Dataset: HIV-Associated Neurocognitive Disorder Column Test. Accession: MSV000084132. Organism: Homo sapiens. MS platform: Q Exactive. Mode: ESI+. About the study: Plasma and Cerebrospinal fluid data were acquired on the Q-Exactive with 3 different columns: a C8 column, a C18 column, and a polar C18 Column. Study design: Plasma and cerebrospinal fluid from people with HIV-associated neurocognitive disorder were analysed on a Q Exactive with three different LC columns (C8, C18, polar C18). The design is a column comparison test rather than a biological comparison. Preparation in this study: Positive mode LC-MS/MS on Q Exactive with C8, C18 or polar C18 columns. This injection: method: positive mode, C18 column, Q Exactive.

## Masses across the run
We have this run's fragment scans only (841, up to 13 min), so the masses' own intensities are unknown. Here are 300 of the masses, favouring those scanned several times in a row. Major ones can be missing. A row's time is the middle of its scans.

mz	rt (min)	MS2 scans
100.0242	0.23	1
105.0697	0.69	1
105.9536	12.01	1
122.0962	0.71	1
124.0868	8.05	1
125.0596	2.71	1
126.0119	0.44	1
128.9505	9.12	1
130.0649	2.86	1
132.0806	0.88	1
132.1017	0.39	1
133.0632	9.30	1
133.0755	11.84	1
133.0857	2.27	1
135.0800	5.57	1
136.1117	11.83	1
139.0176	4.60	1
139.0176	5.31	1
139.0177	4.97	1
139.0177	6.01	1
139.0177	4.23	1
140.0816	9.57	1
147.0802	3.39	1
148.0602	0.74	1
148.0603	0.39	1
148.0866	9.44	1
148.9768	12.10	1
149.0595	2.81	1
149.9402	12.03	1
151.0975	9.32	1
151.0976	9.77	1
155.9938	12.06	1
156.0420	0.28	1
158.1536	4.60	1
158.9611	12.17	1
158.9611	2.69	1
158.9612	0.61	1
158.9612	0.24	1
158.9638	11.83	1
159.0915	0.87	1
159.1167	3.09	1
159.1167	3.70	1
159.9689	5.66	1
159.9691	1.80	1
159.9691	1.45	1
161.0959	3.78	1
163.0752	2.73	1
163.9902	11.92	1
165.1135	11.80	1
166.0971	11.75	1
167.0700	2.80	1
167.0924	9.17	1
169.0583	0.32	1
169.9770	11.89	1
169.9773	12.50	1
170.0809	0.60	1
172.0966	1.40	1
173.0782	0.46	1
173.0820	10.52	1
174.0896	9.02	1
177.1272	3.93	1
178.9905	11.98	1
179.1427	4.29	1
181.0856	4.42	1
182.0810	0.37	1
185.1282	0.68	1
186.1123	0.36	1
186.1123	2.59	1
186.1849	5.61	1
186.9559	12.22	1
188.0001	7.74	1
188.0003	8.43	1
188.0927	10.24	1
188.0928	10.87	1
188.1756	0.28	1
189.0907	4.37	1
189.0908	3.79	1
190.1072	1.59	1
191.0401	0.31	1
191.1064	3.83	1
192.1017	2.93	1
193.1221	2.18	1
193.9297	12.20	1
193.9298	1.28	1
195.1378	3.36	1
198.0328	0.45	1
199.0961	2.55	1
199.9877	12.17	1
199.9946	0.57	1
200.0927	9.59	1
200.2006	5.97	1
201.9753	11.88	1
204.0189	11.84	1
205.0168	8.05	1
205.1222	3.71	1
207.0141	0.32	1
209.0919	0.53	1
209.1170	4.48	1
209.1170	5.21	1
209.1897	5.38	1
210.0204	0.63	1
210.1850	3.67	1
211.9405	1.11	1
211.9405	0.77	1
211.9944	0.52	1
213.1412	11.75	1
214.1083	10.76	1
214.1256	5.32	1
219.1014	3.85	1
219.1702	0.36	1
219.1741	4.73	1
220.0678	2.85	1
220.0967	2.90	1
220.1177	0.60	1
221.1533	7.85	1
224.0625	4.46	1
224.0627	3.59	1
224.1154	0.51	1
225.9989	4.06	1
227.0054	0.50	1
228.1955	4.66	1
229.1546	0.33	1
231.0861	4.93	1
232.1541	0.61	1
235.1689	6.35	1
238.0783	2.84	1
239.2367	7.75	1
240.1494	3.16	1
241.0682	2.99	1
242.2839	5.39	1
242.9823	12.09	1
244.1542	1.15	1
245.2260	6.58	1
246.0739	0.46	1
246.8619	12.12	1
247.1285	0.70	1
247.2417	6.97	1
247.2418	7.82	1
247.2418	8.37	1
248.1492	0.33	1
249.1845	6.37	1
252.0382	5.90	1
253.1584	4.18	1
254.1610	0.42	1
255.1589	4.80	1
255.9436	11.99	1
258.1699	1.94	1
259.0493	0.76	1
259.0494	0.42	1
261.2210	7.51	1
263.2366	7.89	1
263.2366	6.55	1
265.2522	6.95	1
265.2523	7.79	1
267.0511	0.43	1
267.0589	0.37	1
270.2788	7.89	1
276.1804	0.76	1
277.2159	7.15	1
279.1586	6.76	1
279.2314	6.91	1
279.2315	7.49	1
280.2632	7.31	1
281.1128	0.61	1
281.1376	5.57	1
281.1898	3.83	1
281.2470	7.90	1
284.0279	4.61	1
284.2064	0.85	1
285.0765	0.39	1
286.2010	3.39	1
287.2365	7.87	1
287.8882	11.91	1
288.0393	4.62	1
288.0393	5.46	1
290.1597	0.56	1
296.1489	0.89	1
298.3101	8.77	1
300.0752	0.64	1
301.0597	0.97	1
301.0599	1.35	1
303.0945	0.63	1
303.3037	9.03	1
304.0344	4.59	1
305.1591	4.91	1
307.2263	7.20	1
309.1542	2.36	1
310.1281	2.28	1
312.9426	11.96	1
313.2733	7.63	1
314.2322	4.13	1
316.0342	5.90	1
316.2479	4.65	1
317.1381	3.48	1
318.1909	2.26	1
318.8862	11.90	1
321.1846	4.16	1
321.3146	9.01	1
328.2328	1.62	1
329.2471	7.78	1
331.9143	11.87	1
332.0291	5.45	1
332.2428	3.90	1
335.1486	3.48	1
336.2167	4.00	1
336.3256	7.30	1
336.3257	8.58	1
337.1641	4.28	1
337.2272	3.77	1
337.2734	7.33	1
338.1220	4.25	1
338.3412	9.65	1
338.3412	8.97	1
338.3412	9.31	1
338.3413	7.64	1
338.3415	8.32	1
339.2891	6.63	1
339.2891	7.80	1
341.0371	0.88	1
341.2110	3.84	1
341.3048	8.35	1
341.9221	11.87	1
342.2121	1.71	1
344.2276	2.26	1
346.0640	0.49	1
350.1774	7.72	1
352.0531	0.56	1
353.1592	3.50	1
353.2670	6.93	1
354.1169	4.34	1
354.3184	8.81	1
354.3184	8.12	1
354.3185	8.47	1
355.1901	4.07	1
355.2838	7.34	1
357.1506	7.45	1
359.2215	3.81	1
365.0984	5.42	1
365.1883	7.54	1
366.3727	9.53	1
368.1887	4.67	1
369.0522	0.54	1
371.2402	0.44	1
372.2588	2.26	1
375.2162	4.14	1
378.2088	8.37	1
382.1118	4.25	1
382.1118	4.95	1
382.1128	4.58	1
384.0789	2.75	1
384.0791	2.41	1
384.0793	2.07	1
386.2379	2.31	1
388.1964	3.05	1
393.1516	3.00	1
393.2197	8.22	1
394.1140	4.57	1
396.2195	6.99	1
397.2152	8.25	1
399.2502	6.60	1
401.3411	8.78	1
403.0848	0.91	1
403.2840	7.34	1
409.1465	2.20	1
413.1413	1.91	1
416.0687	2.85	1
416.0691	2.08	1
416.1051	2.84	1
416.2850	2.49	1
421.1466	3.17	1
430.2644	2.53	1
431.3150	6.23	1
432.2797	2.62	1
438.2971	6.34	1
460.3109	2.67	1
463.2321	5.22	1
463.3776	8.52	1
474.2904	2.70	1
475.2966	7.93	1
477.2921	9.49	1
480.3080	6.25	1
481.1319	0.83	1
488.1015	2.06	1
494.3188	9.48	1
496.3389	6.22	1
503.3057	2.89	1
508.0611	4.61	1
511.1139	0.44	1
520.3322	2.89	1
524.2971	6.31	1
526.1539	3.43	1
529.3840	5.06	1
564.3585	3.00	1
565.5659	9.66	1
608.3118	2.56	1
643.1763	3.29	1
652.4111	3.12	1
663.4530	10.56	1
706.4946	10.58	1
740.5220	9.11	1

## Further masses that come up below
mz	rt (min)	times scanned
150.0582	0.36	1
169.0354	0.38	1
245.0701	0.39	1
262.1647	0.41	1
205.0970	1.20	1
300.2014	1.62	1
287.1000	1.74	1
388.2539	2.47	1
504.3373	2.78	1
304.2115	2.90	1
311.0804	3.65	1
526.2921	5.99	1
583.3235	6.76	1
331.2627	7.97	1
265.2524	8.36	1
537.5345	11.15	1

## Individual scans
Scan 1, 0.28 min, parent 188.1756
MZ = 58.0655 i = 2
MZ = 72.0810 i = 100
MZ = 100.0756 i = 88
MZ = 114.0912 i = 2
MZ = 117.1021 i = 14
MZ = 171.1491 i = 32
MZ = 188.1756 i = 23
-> N1-Acetylspermidine, C9H21N3O, [M+H]+, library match (level 2). SMILES C(CCNCCCCN)NC(C)=O A positional isomer or stereoisomer could give the same spectrum.
Peaks:
58.0655 C3H8N+
72.0810 C4H10N+ from *CCCCN
100.0756 C5H10NO+ from *CCCNC(C)=O
114.0912 C6H12NO+
117.1021 C5H13N2O+ from *NCCCNC(C)=O
171.1491 C9H19N2O+
188.1756 precursor

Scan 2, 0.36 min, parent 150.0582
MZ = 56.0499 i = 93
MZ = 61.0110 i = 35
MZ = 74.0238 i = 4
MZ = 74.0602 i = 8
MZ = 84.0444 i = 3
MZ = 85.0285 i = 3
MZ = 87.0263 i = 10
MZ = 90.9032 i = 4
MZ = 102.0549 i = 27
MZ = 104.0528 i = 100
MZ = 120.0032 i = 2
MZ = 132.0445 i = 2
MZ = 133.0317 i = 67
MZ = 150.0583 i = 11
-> Level 2: Methionine | C5H11NO2S | [M+H]+ | CSCCC(N)C(=O)O No standard was run, so an isomer is possible.
Peaks:
56.0499 C3H6N+
61.0110 C2H5S+
74.0238 C2H4NO2+
74.0602 C3H8NO+
84.0444 C4H6NO+
85.0285 C4H5O2+
87.0263 C4H7S+
102.0549 C4H8NO2+
104.0528 C4H10NS+
133.0317 C5H9O2S+
150.0583 precursor

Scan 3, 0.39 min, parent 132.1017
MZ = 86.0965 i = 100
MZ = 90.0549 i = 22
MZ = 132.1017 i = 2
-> [M+H]+ of C6H13NO2; a weak lead is Leucine, CC(C)CC(N)C(=O)O or something close to it.
Peaks:
86.0965 C5H12N+
90.0549 C3H8NO2+
132.1017 precursor

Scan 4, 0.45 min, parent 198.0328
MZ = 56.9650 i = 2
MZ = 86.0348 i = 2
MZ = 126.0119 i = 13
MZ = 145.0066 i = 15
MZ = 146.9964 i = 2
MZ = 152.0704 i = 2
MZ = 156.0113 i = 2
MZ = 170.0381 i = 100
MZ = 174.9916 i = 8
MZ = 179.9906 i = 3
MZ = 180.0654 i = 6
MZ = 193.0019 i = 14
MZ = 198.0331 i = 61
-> [M+H-H2O]+ of C7H9N3O3S; best candidate, uncertain: 2-[(2-amino-1,3-thiazole-4-carbonyl)amino]propanoic acid, CC(NC(=O)c1csc(N)n1)C(=O)O.
Ranked candidates for C7H9N3O3S [M+H-H2O]+:
50% 2-[(2-amino-1,3-thiazole-4-carbonyl)amino]propanoic acid, CC(NC(=O)c1csc(N)n1)C(=O)O
50% something else
Peaks:
126.0119 C4H4N3S+
145.0066 C4H5N2O2S+
170.0381 C6H8N3OS+
198.0331 precursor

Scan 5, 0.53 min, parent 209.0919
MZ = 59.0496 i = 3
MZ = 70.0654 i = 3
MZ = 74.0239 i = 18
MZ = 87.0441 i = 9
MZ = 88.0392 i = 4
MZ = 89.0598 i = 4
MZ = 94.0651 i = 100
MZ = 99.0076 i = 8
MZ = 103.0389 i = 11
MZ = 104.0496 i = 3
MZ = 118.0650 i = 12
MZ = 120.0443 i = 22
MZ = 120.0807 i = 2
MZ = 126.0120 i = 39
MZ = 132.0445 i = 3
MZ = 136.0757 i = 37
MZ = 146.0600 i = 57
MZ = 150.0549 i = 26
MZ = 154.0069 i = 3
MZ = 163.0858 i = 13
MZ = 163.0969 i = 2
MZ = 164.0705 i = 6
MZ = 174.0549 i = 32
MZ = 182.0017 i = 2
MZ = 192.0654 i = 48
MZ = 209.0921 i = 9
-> Putatively Kynurenine (C10H12N2O3, [M+H]+): Nc1ccccc1C(=O)CC(N)C(=O)O Stereochemistry is not determined.
Peaks:
74.0239 C2H4NO2+
88.0392 C3H6NO2+
94.0651 C6H8N+ from *c1ccccc1N
99.0076 C4H3O3+
104.0496 C7H6N+
118.0650 C8H8N+
120.0443 C7H6NO+ from *C(=O)c1ccccc1N
132.0445 C8H6NO+
136.0757 C8H10NO+ from *CC(=O)c1ccccc1N
146.0600 C9H8NO+
150.0549 C8H8NO2+
163.0858 C9H11N2O+
164.0705 C9H10NO2+
174.0549 C10H8NO2+
192.0654 C10H10NO3+
209.0921 precursor

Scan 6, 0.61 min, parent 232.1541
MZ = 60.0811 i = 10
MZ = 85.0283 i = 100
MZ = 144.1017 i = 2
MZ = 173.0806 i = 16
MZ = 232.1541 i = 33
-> Lipid CAR 4:0 (C11H22NO4, [M]+), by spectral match. Branching and the place of the chain on the backbone are not determined.
Peaks:
60.0811 C3H10N+
85.0283 C4H5O2+
144.1017 C7H14NO2+
173.0806 C8H13O4+
232.1541 precursor

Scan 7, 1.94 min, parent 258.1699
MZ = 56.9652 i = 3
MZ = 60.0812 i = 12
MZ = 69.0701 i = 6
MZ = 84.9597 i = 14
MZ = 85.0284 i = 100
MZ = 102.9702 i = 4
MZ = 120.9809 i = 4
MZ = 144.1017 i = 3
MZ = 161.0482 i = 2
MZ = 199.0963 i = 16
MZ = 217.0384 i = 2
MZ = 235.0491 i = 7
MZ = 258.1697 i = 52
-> Fragments are those of a acylcarnitine. Mass fits CAR 6:1, C13H23NO4, as [M+H]+. The chain is known only by its carbons and double bonds.
Peaks:
60.0812 C3H10N+
69.0701 C5H9+
85.0284 C4H5O2+
199.0963 C10H15O4+
258.1697 precursor

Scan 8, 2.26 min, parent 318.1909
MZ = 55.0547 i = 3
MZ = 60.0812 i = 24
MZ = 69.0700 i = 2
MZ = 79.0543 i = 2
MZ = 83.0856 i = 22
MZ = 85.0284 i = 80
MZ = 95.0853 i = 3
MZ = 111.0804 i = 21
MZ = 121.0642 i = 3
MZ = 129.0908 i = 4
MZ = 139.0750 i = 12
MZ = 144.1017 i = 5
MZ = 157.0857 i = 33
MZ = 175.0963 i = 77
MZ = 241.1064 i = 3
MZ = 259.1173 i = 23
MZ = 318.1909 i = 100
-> Tentatively the lipid CAR 8:1;O2 (C15H27NO6, [M+H]+).
Peaks:
60.0812 C3H10N+
83.0856 C6H11+
85.0284 C4H5O2+
111.0804 C7H11O+
129.0908 C7H13O2+
139.0750 C8H11O2+
144.1017 C7H14NO2+
157.0857 C8H13O3+
175.0963 C8H15O4+
259.1173 C12H19O6+
318.1909 precursor

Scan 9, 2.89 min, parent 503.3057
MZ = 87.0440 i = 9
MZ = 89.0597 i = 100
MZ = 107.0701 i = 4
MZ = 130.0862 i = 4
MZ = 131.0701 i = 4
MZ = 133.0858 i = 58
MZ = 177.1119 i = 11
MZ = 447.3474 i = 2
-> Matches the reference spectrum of undecaethylene glycol. Formula C22H46O12, ion [M+H]+, structure OCCOCCOCCOCCOCCOCCOCCOCCOCCOCCOCCO.
Peaks:
87.0440 C4H7O2+
89.0597 C4H9O2+ from *CCOCCO
107.0701 C4H11O3+ from *OCCOCCO
131.0701 C6H11O3+
133.0858 C6H13O3+ from *CCOCCOCCO
177.1119 C8H17O4+ from *CCOCCOCCOCCO

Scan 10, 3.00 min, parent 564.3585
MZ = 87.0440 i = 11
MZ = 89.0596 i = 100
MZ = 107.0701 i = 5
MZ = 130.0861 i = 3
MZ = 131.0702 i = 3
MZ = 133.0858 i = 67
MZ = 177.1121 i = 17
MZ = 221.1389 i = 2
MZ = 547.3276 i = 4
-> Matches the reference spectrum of dodecaethylene glycol. Formula C24H50O13, ion [M+NH4]+, structure OCCOCCOCCOCCOCCOCCOCCOCCOCCOCCOCCOCCO.
Peaks:
87.0440 C4H7O2+
89.0596 C4H9O2+ from *CCOCCO
131.0702 C6H11O3+
133.0858 C6H13O3+ from *CCOCCOCCO
177.1121 C8H17O4+ from *CCOCCOCCOCCO
221.1389 C10H21O5+ from *CCOCCOCCOCCOCCO

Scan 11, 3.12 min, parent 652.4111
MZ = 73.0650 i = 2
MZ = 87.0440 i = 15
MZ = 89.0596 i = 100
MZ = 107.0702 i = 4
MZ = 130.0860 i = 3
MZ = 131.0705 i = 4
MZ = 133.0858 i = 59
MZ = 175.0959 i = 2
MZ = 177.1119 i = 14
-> Level 3: C28H58O15 | [M+NH4]+ | HO-PEG14-OH or isomer | O(CCOCCOCCOCCOCCOCCO)CCOCCOCCOCCOCCOCCOCCOCCO.
Peaks:
73.0650 C4H9O+
87.0440 C4H7O2+
89.0596 C4H9O2+
131.0705 C6H11O3+
133.0858 C6H13O3+
175.0959 C8H15O4+
177.1119 C8H17O4+

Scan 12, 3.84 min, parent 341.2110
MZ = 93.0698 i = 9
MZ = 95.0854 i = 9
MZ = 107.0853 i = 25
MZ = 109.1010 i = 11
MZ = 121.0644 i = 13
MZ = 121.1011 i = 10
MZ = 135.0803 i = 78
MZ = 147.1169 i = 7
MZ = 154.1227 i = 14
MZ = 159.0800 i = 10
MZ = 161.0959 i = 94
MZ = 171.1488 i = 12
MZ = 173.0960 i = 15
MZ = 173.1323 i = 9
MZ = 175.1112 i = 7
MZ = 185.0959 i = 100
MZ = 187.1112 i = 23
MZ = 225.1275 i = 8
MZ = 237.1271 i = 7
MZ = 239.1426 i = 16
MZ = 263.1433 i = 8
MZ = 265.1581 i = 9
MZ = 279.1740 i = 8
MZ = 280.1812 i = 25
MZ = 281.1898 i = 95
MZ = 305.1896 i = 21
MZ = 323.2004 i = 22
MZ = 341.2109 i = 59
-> [M+H-H2O]+ of C22H30O4; best candidate, uncertain: CC(=O)C1(O)CCC2C3CC(C)C4=CC(=O)C=CC4(C)C3C(O)CC21C. Likely class: Steroids and steroid derivatives.
Ranked candidates:
51% CC(=O)C1(O)CCC2C3CC(C)C4=CC(=O)C=CC4(C)C3C(O)CC21C as [M+H-H2O]+
5% CC1CC2C(C(O)CC3(C)C2CCC3(O)C(O)CO)C2(C)C=CC(=O)C=C12 as [M+H-2H2O]+
5% CC(=O)C1(O)CCC2C3CCC4=CC(=O)C(C)=CC4(C)C3C(O)CC21C as [M+H-H2O]+
39% something else
Peaks:
93.0698 C7H9+
95.0854 C7H11+
107.0853 C8H11+
109.1010 C8H13+
121.0644 C8H9O+
121.1011 C9H13+
135.0803 C9H11O+
147.1169 C11H15+
159.0800 C11H11O+
161.0959 C11H13O+
173.0960 C12H13O+
173.1323 C13H17+
175.1112 C12H15O+
185.0959 C13H13O+
187.1112 C13H15O+
225.1275 C16H17O+
237.1271 C17H17O+
239.1426 C17H19O+
263.1433 C19H19O+
265.1581 C19H21O+
279.1740 C20H23O+
280.1812 C20H24O+•
281.1898 C20H25O+
305.1896 C22H25O+
323.2004 C22H27O2+
341.2109 precursor

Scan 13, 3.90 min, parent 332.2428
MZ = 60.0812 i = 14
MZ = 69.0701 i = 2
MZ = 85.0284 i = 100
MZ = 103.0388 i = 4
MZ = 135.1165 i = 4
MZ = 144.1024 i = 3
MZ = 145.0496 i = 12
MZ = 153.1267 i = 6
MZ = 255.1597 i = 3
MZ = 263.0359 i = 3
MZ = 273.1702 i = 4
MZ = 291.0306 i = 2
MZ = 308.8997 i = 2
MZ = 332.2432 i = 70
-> Fragments are those of a acylcarnitine. Mass fits CAR 10:0;O, C17H33NO5, as [M+H]+.
Peaks:
60.0812 C3H10N+
85.0284 C4H5O2+
103.0388 C4H7O3+
135.1165 C10H15+
145.0496 C6H9O4+
153.1267 C10H17O+
332.2432 precursor

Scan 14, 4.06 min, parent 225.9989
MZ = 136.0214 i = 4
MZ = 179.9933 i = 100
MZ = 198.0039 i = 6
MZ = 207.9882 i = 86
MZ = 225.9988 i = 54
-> Likely 2-(1,3-benzothiazol-2-ylsulfanyl)acetic acid, O=C(O)CSc1nc2ccccc2s1 (C9H7NO2S2, [M+H]+).
Ranked candidates for C9H7NO2S2 [M+H]+:
79% 2-(1,3-benzothiazol-2-ylsulfanyl)acetic acid, O=C(O)CSc1nc2ccccc2s1
21% something else
Peaks:
136.0214 C7H6NS+ from *c1nc2ccccc2s1
179.9933 C8H6NS2+
198.0039 C8H8NOS2+
207.9882 C9H6NOS2+
225.9988 precursor

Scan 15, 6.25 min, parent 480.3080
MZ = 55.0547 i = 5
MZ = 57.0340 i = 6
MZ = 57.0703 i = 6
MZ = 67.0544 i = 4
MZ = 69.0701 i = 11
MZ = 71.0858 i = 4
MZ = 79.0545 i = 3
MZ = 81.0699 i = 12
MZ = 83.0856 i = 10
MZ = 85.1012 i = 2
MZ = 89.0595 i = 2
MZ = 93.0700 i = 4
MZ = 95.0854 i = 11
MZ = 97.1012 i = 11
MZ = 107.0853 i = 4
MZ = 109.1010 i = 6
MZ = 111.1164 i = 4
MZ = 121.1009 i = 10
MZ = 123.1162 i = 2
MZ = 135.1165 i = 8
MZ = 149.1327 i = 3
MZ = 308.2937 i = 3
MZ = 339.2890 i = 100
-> [M+H]+ of LPE 18:1, C23H46NO7P (rule-based lipid annotation). Double-bond position and branching are not determined.
Peaks:
55.0547 C4H7+
57.0340 C3H5O+
57.0703 C4H9+
69.0701 C5H9+
81.0699 C6H9+
83.0856 C6H11+
93.0700 C7H9+
95.0854 C7H11+
97.1012 C7H13+
107.0853 C8H11+
109.1010 C8H13+
121.1009 C9H13+
135.1165 C10H15+
339.2890 C21H39O3+

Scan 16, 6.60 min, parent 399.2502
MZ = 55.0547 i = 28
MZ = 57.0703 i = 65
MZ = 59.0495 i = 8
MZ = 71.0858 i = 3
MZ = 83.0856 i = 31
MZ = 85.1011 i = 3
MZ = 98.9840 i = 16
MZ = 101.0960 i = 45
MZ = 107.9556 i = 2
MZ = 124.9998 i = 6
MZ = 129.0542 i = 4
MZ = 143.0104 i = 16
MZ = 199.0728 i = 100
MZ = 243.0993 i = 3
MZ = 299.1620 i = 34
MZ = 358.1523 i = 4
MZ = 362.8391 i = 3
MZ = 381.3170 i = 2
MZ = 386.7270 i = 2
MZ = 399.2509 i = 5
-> Best structure, with high confidence: Tri(butoxyethyl)phosphate, CCCCOCCOP(=O)(OCCOCCCC)OCCOCCCC (C18H39O7P, [M+H]+).
Ranked candidates for C18H39O7P [M+H]+:
97% Tri(butoxyethyl)phosphate, CCCCOCCOP(=O)(OCCOCCCC)OCCOCCCC
3% something else
Peaks:
55.0547 C4H7+
57.0703 C4H9+ from *CCCC
59.0495 C3H7O+
83.0856 C6H11+
98.9840 H4O4P+
101.0960 C6H13O+ from *CCOCCCC
124.9998 C2H6O4P+
143.0104 C2H8O5P+
199.0728 C6H16O5P+
299.1620 C12H28O6P+ from *OP(=O)(OCCOCCCC)OCCOCCCC
399.2509 precursor

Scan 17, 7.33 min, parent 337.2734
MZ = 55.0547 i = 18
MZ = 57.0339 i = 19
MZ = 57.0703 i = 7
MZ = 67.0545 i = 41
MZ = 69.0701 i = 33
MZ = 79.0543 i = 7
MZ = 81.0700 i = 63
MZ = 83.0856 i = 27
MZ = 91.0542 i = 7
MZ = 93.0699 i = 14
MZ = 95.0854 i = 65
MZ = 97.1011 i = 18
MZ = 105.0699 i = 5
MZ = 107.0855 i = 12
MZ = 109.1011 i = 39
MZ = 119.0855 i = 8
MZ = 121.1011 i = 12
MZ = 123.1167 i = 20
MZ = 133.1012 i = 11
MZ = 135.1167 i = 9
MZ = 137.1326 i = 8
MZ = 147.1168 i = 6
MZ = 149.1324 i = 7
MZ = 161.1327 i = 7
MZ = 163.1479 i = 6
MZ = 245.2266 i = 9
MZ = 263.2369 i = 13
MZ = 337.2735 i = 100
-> Probably MG 18:2, C21H38O4, as [M+H-H2O]+.
Peaks:
55.0547 C4H7+
57.0339 C3H5O+
57.0703 C4H9+
67.0545 C5H7+
69.0701 C5H9+
79.0543 C6H7+
81.0700 C6H9+
83.0856 C6H11+
91.0542 C7H7+
93.0699 C7H9+
95.0854 C7H11+
97.1011 C7H13+
105.0699 C8H9+
107.0855 C8H11+
109.1011 C8H13+
119.0855 C9H11+
121.1011 C9H13+
123.1167 C9H15+
133.1012 C10H13+
135.1167 C10H15+
137.1326 C10H17+
147.1168 C11H15+
149.1324 C11H17+
161.1327 C12H17+
163.1479 C12H19+
245.2266 C18H29+
263.2369 C18H31O+
337.2735 precursor

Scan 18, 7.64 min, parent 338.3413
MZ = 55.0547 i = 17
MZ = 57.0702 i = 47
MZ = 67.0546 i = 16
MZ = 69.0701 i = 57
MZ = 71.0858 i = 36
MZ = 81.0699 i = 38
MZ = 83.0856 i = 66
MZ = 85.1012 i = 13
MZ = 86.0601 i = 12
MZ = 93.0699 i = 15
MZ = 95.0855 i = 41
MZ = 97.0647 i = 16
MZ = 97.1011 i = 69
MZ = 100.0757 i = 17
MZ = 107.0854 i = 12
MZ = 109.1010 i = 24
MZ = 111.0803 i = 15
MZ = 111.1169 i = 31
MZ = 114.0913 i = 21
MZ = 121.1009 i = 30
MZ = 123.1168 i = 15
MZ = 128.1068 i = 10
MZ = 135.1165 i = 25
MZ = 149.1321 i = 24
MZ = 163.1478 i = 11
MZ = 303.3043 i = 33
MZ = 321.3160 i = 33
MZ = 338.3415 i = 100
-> FA 22:1 amide, C22H43NO, [M+H]+ (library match). The chain is known only by its carbons and double bonds.
Peaks:
55.0547 C4H7+
57.0702 C4H9+
67.0546 C5H7+
69.0701 C5H9+
71.0858 C5H11+
81.0699 C6H9+
83.0856 C6H11+
85.1012 C6H13+
86.0601 C4H8NO+
93.0699 C7H9+
95.0855 C7H11+
97.0647 C6H9O+
97.1011 C7H13+
100.0757 C5H10NO+
107.0854 C8H11+
109.1010 C8H13+
111.0803 C7H11O+
111.1169 C8H15+
114.0913 C6H12NO+
121.1009 C9H13+
123.1168 C9H15+
128.1068 C7H14NO+
135.1165 C10H15+
149.1321 C11H17+
163.1478 C12H19+
303.3043 C22H39+
338.3415 precursor

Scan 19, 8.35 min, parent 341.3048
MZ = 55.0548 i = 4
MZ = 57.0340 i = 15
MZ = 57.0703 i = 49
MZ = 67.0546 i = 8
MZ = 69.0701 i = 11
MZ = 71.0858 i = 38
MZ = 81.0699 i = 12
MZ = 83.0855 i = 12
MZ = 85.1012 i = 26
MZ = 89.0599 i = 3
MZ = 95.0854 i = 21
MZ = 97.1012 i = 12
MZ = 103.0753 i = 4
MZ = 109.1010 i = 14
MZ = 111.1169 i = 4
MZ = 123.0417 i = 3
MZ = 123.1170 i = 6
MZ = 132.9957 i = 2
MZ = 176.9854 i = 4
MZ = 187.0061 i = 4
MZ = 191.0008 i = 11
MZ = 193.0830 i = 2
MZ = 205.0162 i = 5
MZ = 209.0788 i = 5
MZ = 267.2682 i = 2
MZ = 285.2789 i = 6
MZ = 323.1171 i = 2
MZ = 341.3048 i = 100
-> Probably MG 18:0, C21H42O4, as [M+H-H2O]+.
Peaks:
55.0548 C4H7+
57.0340 C3H5O+
57.0703 C4H9+
67.0546 C5H7+
69.0701 C5H9+
71.0858 C5H11+
81.0699 C6H9+
83.0855 C6H11+
85.1012 C6H13+
95.0854 C7H11+
97.1012 C7H13+
103.0753 C5H11O2+
109.1010 C8H13+
111.1169 C8H15+
123.1170 C9H15+
267.2682 C18H35O+
285.2789 C18H37O2+
341.3048 precursor

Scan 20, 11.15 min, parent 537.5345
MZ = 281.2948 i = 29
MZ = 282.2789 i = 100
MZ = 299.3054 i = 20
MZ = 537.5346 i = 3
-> [M+H]+ of C34H68N2O2; a weak lead is N-[2-(hexadecanoylamino)ethyl]hexadecanamide, CCCCCCCCCCCCCCCC(=O)NCCNC(=O)CCCCCCCCCCCCCCC or something close to it.
Ranked candidates for C34H68N2O2 [M+H]+:
42% N-[2-(hexadecanoylamino)ethyl]hexadecanamide, CCCCCCCCCCCCCCCC(=O)NCCNC(=O)CCCCCCCCCCCCCCC
4% 2-hexyl-N-[2-(2-hexyldecanoylamino)ethyl]decanamide, CCCCCCCCC(CCCCCC)C(=O)NCCNC(=O)C(CCCCCC)CCCCCCCC
54% something else
Peaks:
281.2948 C18H37N2+
282.2789 C18H36NO+
299.3054 C18H39N2O+
537.5346 precursor

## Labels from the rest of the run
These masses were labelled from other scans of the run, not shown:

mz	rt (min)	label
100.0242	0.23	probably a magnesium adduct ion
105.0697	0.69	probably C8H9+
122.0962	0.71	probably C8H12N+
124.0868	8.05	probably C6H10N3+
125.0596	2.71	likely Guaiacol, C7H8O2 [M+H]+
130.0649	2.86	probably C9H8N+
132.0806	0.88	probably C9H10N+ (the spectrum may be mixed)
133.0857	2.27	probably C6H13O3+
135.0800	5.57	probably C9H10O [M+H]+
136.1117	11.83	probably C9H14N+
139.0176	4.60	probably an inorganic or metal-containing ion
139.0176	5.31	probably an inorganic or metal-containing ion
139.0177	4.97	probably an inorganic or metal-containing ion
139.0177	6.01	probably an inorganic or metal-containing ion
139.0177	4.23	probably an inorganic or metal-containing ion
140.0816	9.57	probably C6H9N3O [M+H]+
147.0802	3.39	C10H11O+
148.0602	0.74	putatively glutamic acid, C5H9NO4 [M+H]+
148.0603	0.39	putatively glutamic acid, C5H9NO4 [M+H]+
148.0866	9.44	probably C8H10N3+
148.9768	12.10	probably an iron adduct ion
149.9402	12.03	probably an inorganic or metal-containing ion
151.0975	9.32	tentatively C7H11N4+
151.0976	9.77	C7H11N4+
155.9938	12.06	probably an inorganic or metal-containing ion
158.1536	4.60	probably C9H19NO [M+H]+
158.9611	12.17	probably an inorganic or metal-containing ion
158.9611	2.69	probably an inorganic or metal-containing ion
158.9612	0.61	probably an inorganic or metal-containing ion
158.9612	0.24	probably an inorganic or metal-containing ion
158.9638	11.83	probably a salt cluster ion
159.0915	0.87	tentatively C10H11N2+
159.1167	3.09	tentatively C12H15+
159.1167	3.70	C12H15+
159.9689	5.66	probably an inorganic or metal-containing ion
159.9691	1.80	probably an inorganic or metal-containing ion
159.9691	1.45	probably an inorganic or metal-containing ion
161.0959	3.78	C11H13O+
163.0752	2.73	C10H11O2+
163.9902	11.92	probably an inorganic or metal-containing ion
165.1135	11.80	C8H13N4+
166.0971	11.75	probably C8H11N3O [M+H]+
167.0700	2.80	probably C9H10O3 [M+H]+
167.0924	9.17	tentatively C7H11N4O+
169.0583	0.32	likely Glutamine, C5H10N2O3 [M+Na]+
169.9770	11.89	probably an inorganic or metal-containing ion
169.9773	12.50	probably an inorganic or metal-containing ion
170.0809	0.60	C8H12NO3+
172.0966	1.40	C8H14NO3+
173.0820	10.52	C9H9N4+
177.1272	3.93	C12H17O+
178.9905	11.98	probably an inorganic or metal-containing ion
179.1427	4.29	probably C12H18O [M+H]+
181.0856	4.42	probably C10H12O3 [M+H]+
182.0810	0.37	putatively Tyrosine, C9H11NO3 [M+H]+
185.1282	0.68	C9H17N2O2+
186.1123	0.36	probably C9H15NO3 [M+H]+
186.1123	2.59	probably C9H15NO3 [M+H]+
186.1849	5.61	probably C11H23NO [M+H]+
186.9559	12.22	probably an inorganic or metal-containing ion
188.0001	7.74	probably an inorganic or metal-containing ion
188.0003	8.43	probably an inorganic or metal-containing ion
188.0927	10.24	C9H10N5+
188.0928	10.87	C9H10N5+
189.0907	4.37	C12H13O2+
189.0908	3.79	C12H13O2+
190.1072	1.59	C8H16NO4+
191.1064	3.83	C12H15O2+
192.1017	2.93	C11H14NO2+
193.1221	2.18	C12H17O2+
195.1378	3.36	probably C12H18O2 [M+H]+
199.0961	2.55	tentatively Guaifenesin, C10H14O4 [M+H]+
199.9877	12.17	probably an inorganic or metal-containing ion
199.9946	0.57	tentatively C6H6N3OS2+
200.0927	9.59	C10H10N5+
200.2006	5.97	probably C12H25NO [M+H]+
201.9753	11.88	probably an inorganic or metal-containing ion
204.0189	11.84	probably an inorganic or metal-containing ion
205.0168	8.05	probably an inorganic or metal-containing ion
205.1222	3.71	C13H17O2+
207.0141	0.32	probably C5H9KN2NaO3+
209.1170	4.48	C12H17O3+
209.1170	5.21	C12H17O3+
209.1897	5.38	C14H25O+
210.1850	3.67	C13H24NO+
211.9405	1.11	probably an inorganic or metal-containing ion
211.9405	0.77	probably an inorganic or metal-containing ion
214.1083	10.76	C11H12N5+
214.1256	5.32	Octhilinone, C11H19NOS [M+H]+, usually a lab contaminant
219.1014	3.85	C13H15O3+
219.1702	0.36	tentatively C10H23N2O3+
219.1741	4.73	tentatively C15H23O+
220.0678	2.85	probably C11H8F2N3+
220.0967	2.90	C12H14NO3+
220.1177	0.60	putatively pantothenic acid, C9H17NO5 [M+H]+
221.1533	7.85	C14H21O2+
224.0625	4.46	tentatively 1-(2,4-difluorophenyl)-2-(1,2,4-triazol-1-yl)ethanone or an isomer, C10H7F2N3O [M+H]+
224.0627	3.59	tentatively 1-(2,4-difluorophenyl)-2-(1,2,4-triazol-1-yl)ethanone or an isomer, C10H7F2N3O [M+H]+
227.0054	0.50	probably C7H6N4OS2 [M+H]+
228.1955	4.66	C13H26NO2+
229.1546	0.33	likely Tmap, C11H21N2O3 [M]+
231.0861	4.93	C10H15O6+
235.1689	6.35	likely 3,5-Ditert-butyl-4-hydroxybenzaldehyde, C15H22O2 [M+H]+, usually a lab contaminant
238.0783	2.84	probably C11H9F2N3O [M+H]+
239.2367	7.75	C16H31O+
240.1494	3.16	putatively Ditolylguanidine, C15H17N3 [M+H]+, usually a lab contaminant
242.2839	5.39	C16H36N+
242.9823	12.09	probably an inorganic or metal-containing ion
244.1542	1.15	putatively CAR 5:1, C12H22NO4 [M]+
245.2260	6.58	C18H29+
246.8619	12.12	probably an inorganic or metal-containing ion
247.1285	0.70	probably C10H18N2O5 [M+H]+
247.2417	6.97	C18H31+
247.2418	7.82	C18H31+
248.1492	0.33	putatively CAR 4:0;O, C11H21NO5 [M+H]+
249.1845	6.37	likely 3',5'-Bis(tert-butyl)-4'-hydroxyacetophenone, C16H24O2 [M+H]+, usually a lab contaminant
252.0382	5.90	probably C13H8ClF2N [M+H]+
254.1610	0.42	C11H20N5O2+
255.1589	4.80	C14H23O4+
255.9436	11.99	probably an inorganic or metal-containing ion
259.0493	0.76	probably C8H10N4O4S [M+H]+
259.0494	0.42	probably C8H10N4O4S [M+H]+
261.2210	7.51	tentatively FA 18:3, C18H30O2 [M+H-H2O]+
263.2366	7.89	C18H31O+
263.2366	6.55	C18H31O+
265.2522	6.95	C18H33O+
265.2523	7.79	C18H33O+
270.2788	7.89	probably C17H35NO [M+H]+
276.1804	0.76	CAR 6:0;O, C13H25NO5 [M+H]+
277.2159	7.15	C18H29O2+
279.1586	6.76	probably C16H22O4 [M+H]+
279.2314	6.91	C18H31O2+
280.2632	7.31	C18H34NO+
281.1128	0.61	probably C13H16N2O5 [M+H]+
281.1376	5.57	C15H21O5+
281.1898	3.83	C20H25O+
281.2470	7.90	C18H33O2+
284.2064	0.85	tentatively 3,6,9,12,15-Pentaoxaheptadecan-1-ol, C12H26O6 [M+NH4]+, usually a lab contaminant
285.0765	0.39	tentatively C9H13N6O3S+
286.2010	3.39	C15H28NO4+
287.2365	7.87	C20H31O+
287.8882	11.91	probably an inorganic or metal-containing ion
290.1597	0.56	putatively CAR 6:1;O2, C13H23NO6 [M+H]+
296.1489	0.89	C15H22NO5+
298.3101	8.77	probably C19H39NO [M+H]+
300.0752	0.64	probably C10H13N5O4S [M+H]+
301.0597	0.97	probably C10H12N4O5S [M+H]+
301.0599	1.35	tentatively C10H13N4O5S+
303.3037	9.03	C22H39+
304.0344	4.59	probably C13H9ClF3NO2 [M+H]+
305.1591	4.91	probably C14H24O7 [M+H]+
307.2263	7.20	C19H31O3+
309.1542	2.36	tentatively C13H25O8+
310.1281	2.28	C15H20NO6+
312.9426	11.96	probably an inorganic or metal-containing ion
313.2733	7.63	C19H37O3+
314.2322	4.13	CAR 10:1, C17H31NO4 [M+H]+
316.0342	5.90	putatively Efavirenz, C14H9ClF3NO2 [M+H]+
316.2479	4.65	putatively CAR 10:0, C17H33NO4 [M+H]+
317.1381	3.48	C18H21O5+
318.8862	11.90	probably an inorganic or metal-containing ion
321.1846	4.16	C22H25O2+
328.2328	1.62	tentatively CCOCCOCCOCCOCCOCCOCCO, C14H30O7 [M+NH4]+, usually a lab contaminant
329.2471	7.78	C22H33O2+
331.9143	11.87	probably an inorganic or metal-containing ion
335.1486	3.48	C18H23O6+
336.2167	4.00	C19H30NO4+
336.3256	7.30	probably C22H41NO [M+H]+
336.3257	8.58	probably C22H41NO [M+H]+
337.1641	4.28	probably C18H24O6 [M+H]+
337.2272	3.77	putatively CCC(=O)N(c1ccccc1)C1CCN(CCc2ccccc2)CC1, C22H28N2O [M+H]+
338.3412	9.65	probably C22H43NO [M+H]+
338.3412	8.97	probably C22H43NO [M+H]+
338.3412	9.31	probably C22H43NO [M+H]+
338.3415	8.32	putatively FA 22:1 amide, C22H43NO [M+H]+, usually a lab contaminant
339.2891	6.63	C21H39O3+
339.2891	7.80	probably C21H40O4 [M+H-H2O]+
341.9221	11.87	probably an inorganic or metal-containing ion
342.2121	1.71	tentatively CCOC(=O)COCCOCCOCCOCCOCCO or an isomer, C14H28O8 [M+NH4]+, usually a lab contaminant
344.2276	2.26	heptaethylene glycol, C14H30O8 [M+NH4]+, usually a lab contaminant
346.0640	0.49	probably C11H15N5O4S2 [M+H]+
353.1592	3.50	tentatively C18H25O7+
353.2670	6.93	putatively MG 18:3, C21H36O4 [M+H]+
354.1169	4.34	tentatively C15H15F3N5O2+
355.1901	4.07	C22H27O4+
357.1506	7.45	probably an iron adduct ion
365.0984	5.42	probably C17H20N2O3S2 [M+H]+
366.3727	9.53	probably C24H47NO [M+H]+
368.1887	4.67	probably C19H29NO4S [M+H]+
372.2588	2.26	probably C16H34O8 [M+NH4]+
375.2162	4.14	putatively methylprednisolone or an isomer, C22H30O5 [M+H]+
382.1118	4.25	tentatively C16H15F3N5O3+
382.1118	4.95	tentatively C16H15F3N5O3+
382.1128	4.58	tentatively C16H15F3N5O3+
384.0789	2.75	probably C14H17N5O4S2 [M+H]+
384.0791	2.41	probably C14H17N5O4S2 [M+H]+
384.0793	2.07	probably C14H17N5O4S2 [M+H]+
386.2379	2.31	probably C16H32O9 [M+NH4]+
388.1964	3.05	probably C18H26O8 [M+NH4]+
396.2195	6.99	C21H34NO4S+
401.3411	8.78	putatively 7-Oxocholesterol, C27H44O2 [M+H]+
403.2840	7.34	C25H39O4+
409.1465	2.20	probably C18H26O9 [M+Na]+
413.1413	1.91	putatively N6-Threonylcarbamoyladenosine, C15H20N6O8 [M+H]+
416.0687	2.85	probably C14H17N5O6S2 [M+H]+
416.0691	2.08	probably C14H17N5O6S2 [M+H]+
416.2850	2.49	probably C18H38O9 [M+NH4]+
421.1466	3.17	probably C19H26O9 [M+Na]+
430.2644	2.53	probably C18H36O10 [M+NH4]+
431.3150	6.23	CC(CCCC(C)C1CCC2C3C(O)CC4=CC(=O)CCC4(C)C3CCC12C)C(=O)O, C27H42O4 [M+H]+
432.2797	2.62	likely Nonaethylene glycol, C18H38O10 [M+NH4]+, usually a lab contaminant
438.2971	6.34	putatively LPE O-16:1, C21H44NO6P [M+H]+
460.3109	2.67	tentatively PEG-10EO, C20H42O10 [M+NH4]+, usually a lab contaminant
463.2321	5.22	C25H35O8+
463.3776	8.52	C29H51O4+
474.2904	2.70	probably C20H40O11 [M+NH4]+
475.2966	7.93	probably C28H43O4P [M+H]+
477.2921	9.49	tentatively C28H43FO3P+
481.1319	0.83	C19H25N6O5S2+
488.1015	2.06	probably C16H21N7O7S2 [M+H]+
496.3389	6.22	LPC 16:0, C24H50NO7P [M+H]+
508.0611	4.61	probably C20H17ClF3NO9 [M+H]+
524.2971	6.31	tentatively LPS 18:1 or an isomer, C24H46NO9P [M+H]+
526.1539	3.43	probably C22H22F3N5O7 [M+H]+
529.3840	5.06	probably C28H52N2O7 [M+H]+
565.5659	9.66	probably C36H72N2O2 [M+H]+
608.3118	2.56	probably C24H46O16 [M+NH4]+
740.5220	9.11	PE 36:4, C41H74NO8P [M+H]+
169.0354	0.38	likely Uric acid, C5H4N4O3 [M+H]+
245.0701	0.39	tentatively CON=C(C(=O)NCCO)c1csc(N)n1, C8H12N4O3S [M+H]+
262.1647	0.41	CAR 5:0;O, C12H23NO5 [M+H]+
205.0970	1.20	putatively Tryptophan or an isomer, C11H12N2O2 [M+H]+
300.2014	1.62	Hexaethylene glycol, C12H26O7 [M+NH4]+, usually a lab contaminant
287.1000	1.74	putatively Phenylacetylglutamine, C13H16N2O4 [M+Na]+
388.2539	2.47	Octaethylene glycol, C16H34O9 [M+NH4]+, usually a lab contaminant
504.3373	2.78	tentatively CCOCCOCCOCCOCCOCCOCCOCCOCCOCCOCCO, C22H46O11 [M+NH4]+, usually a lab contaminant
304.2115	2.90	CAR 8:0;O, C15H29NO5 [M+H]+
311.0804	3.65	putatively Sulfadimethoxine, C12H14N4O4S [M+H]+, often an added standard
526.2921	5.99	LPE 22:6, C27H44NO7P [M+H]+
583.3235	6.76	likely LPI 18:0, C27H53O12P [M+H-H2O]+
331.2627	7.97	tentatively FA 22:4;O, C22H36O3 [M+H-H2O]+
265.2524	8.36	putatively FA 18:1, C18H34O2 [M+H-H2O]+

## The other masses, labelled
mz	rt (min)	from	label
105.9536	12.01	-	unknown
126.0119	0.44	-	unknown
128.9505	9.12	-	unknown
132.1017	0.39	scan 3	tentatively Leucine or an isomer, C6H13NO2 [M+H]+
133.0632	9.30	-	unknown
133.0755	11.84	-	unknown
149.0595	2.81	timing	probably [M+H-H2O]+ of the molecule that gives 167.0700 (C9H10O3)
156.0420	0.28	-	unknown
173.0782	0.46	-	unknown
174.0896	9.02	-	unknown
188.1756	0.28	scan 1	putatively N1-Acetylspermidine, C9H21N3O [M+H]+
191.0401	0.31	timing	probably [M+2Na-H]+ of the molecule that gives 169.0583 (likely Glutamine)
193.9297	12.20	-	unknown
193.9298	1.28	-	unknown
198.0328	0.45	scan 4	tentatively 2-[(2-amino-1,3-thiazole-4-carbonyl)amino]propanoic acid, C7H9N3O3S [M+H-H2O]+
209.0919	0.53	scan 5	putatively Kynurenine, C10H12N2O3 [M+H]+
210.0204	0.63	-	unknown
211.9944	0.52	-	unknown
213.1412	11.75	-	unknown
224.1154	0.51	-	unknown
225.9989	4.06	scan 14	likely 2-(1,3-benzothiazol-2-ylsulfanyl)acetic acid, C9H7NO2S2 [M+H]+, usually a lab contaminant
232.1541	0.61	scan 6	putatively CAR 4:0, C11H22NO4 [M]+
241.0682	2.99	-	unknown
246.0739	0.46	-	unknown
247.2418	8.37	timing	probably [M+H-2H2O]+ of the molecule that gives 265.2524 (putatively FA 18:1)
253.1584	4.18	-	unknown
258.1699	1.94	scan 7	CAR 6:1, C13H23NO4 [M+H]+
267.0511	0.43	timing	probably [M+Na]+ of the molecule that gives 245.0701 (tentatively CON=C(C(=O)NCCO)c1csc(N)n1)
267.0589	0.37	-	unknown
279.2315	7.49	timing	probably [M+H]+ of the molecule that gives 261.2210 (tentatively FA 18:3)
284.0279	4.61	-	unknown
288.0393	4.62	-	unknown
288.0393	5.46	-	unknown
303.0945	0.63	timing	probably [M+Na]+ of the molecule that gives 281.1128 (C13H16N2O5)
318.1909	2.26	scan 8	tentatively CAR 8:1;O2, C15H27NO6 [M+H]+
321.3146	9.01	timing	probably [M+H-NH3]+ of the molecule that gives 338.3412 (C22H43NO)
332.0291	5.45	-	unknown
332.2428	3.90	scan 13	CAR 10:0;O, C17H33NO5 [M+H]+
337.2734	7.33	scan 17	likely MG 18:2, C21H38O4 [M+H-H2O]+
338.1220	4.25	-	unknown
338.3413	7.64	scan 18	putatively FA 22:1 amide, C22H43NO [M+H]+, usually a lab contaminant
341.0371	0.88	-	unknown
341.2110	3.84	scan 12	tentatively CC(=O)C1(O)CCC2C3CC(C)C4=CC(=O)C=CC4(C)C3C(O)CC21C, C22H30O4 [M+H-H2O]+
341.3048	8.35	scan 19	likely MG 18:0, C21H42O4 [M+H-H2O]+
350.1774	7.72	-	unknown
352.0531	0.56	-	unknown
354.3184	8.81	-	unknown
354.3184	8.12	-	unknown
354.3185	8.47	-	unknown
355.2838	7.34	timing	probably [M+H]+ of the molecule that gives 337.2734 (likely MG 18:2)
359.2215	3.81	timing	probably [M+H]+ of the molecule that gives 341.2110 (C22H30O4)
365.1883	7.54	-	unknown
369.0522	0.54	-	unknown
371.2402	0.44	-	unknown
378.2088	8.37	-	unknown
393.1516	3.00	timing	probably [M+Na]+ of the molecule that gives 388.1964 (C18H26O8)
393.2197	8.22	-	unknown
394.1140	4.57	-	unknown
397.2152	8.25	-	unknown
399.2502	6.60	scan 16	Tri(butoxyethyl)phosphate, C18H39O7P [M+H]+, usually a lab contaminant
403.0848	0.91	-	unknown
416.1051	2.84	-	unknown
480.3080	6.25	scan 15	LPE 18:1, C23H46NO7P [M+H]+
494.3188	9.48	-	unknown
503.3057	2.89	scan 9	putatively undecaethylene glycol, C22H46O12 [M+H]+, usually a lab contaminant
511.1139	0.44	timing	probably [2M+Na]+ of the molecule that gives 245.0701 (tentatively CON=C(C(=O)NCCO)c1csc(N)n1)
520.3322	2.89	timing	probably [M+NH4]+ of the molecule that gives 503.3057 (putatively undecaethylene glycol), usually a lab contaminant
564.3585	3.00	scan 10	putatively dodecaethylene glycol, C24H50O13 [M+NH4]+, usually a lab contaminant
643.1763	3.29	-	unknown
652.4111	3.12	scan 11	tentatively HO-PEG14-OH or an isomer, C28H58O15 [M+NH4]+, usually a lab contaminant
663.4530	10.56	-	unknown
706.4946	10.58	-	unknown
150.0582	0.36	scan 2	putatively Methionine, C5H11NO2S [M+H]+
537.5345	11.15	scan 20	tentatively N-[2-(hexadecanoylamino)ethyl]hexadecanamide or an isomer, C34H68N2O2 [M+H]+, usually a lab contaminant

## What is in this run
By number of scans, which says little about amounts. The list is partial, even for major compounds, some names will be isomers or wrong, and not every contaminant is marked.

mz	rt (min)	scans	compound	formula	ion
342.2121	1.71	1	tentatively CCOC(=O)COCCOCCOCCOCCOCCO or an isomer, usually a lab contaminant	C14H28O8	[M+NH4]+
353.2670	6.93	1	putatively MG 18:3	C21H36O4	[M+H]+
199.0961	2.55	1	tentatively Guaifenesin	C10H14O4	[M+H]+
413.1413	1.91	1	putatively N6-Threonylcarbamoyladenosine	C15H20N6O8	[M+H]+
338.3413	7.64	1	putatively FA 22:1 amide, usually a lab contaminant	C22H43NO	[M+H]+
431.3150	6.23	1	CC(CCCC(C)C1CCC2C3C(O)CC4=CC(=O)CCC4(C)C3CCC12C)C(=O)O	C27H42O4	[M+H]+
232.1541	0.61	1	putatively CAR 4:0	C11H22NO4	[M]+
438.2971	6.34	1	putatively LPE O-16:1	C21H44NO6P	[M+H]+
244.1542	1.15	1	putatively CAR 5:1	C12H22NO4	[M]+
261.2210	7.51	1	tentatively FA 18:3	C18H30O2	[M+H-H2O]+
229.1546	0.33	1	likely Tmap	C11H21N2O3	[M]+
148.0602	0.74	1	putatively glutamic acid	C5H9NO4	[M+H]+
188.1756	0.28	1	putatively N1-Acetylspermidine	C9H21N3O	[M+H]+
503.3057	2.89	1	putatively undecaethylene glycol, usually a lab contaminant	C22H46O12	[M+H]+
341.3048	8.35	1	likely MG 18:0	C21H42O4	[M+H-H2O]+
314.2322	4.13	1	CAR 10:1	C17H31NO4	[M+H]+
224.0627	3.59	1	tentatively 1-(2,4-difluorophenyl)-2-(1,2,4-triazol-1-yl)ethanone or an isomer	C10H7F2N3O	[M+H]+
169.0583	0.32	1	likely Glutamine	C5H10N2O3	[M+Na]+
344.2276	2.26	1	heptaethylene glycol, usually a lab contaminant	C14H30O8	[M+NH4]+
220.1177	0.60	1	putatively pantothenic acid	C9H17NO5	[M+H]+
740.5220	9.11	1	PE 36:4	C41H74NO8P	[M+H]+
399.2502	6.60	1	Tri(butoxyethyl)phosphate, usually a lab contaminant	C18H39O7P	[M+H]+
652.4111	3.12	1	tentatively HO-PEG14-OH or an isomer, usually a lab contaminant	C28H58O15	[M+NH4]+
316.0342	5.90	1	putatively Efavirenz	C14H9ClF3NO2	[M+H]+
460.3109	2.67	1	tentatively PEG-10EO, usually a lab contaminant	C20H42O10	[M+NH4]+
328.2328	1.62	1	tentatively CCOCCOCCOCCOCCOCCOCCO, usually a lab contaminant	C14H30O7	[M+NH4]+
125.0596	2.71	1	likely Guaiacol	C7H8O2	[M+H]+
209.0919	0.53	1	putatively Kynurenine	C10H12N2O3	[M+H]+
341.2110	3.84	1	tentatively CC(=O)C1(O)CCC2C3CC(C)C4=CC(=O)C=CC4(C)C3C(O)CC21C	C22H30O4	[M+H-H2O]+
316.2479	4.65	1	putatively CAR 10:0	C17H33NO4	[M+H]+
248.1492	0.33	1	putatively CAR 4:0;O	C11H21NO5	[M+H]+
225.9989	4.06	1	likely 2-(1,3-benzothiazol-2-ylsulfanyl)acetic acid, usually a lab contaminant	C9H7NO2S2	[M+H]+
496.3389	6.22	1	LPC 16:0	C24H50NO7P	[M+H]+
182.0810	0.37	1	putatively Tyrosine	C9H11NO3	[M+H]+
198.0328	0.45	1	tentatively 2-[(2-amino-1,3-thiazole-4-carbonyl)amino]propanoic acid	C7H9N3O3S	[M+H-H2O]+
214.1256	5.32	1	Octhilinone, usually a lab contaminant	C11H19NOS	[M+H]+
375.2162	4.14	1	putatively methylprednisolone or an isomer	C22H30O5	[M+H]+
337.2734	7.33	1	likely MG 18:2	C21H38O4	[M+H-H2O]+
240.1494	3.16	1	putatively Ditolylguanidine, usually a lab contaminant	C15H17N3	[M+H]+
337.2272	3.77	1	putatively CCC(=O)N(c1ccccc1)C1CCN(CCc2ccccc2)CC1	C22H28N2O	[M+H]+
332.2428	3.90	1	CAR 10:0;O	C17H33NO5	[M+H]+
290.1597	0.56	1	putatively CAR 6:1;O2	C13H23NO6	[M+H]+
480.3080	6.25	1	LPE 18:1	C23H46NO7P	[M+H]+
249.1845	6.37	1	likely 3',5'-Bis(tert-butyl)-4'-hydroxyacetophenone, usually a lab contaminant	C16H24O2	[M+H]+
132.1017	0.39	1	tentatively Leucine or an isomer	C6H13NO2	[M+H]+
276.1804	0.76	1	CAR 6:0;O	C13H25NO5	[M+H]+
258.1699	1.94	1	CAR 6:1	C13H23NO4	[M+H]+
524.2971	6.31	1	tentatively LPS 18:1 or an isomer	C24H46NO9P	[M+H]+
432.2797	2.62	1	likely Nonaethylene glycol, usually a lab contaminant	C18H38O10	[M+NH4]+
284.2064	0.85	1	tentatively 3,6,9,12,15-Pentaoxaheptadecan-1-ol, usually a lab contaminant	C12H26O6	[M+NH4]+
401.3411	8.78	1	putatively 7-Oxocholesterol	C27H44O2	[M+H]+
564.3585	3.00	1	putatively dodecaethylene glycol, usually a lab contaminant	C24H50O13	[M+NH4]+
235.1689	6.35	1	likely 3,5-Ditert-butyl-4-hydroxybenzaldehyde, usually a lab contaminant	C15H22O2	[M+H]+
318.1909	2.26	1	tentatively CAR 8:1;O2	C15H27NO6	[M+H]+
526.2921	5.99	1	LPE 22:6	C27H44NO7P	[M+H]+
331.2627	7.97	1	tentatively FA 22:4;O	C22H36O3	[M+H-H2O]+
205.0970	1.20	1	putatively Tryptophan or an isomer	C11H12N2O2	[M+H]+
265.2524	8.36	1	putatively FA 18:1	C18H34O2	[M+H-H2O]+
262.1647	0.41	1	CAR 5:0;O	C12H23NO5	[M+H]+
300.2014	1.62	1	Hexaethylene glycol, usually a lab contaminant	C12H26O7	[M+NH4]+
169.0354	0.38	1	likely Uric acid	C5H4N4O3	[M+H]+
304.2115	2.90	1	CAR 8:0;O	C15H29NO5	[M+H]+
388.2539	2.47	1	Octaethylene glycol, usually a lab contaminant	C16H34O9	[M+NH4]+
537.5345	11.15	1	tentatively N-[2-(hexadecanoylamino)ethyl]hexadecanamide or an isomer, usually a lab contaminant	C34H68N2O2	[M+H]+
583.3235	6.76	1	likely LPI 18:0	C27H53O12P	[M+H-H2O]+
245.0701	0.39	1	tentatively CON=C(C(=O)NCCO)c1csc(N)n1	C8H12N4O3S	[M+H]+
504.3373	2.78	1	tentatively CCOCCOCCOCCOCCOCCOCCOCCOCCOCCOCCO, usually a lab contaminant	C22H46O11	[M+NH4]+
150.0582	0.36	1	putatively Methionine	C5H11NO2S	[M+H]+
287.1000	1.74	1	putatively Phenylacetylglutamine	C13H16N2O4	[M+Na]+
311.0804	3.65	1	putatively Sulfadimethoxine, often an added standard	C12H14N4O4S	[M+H]+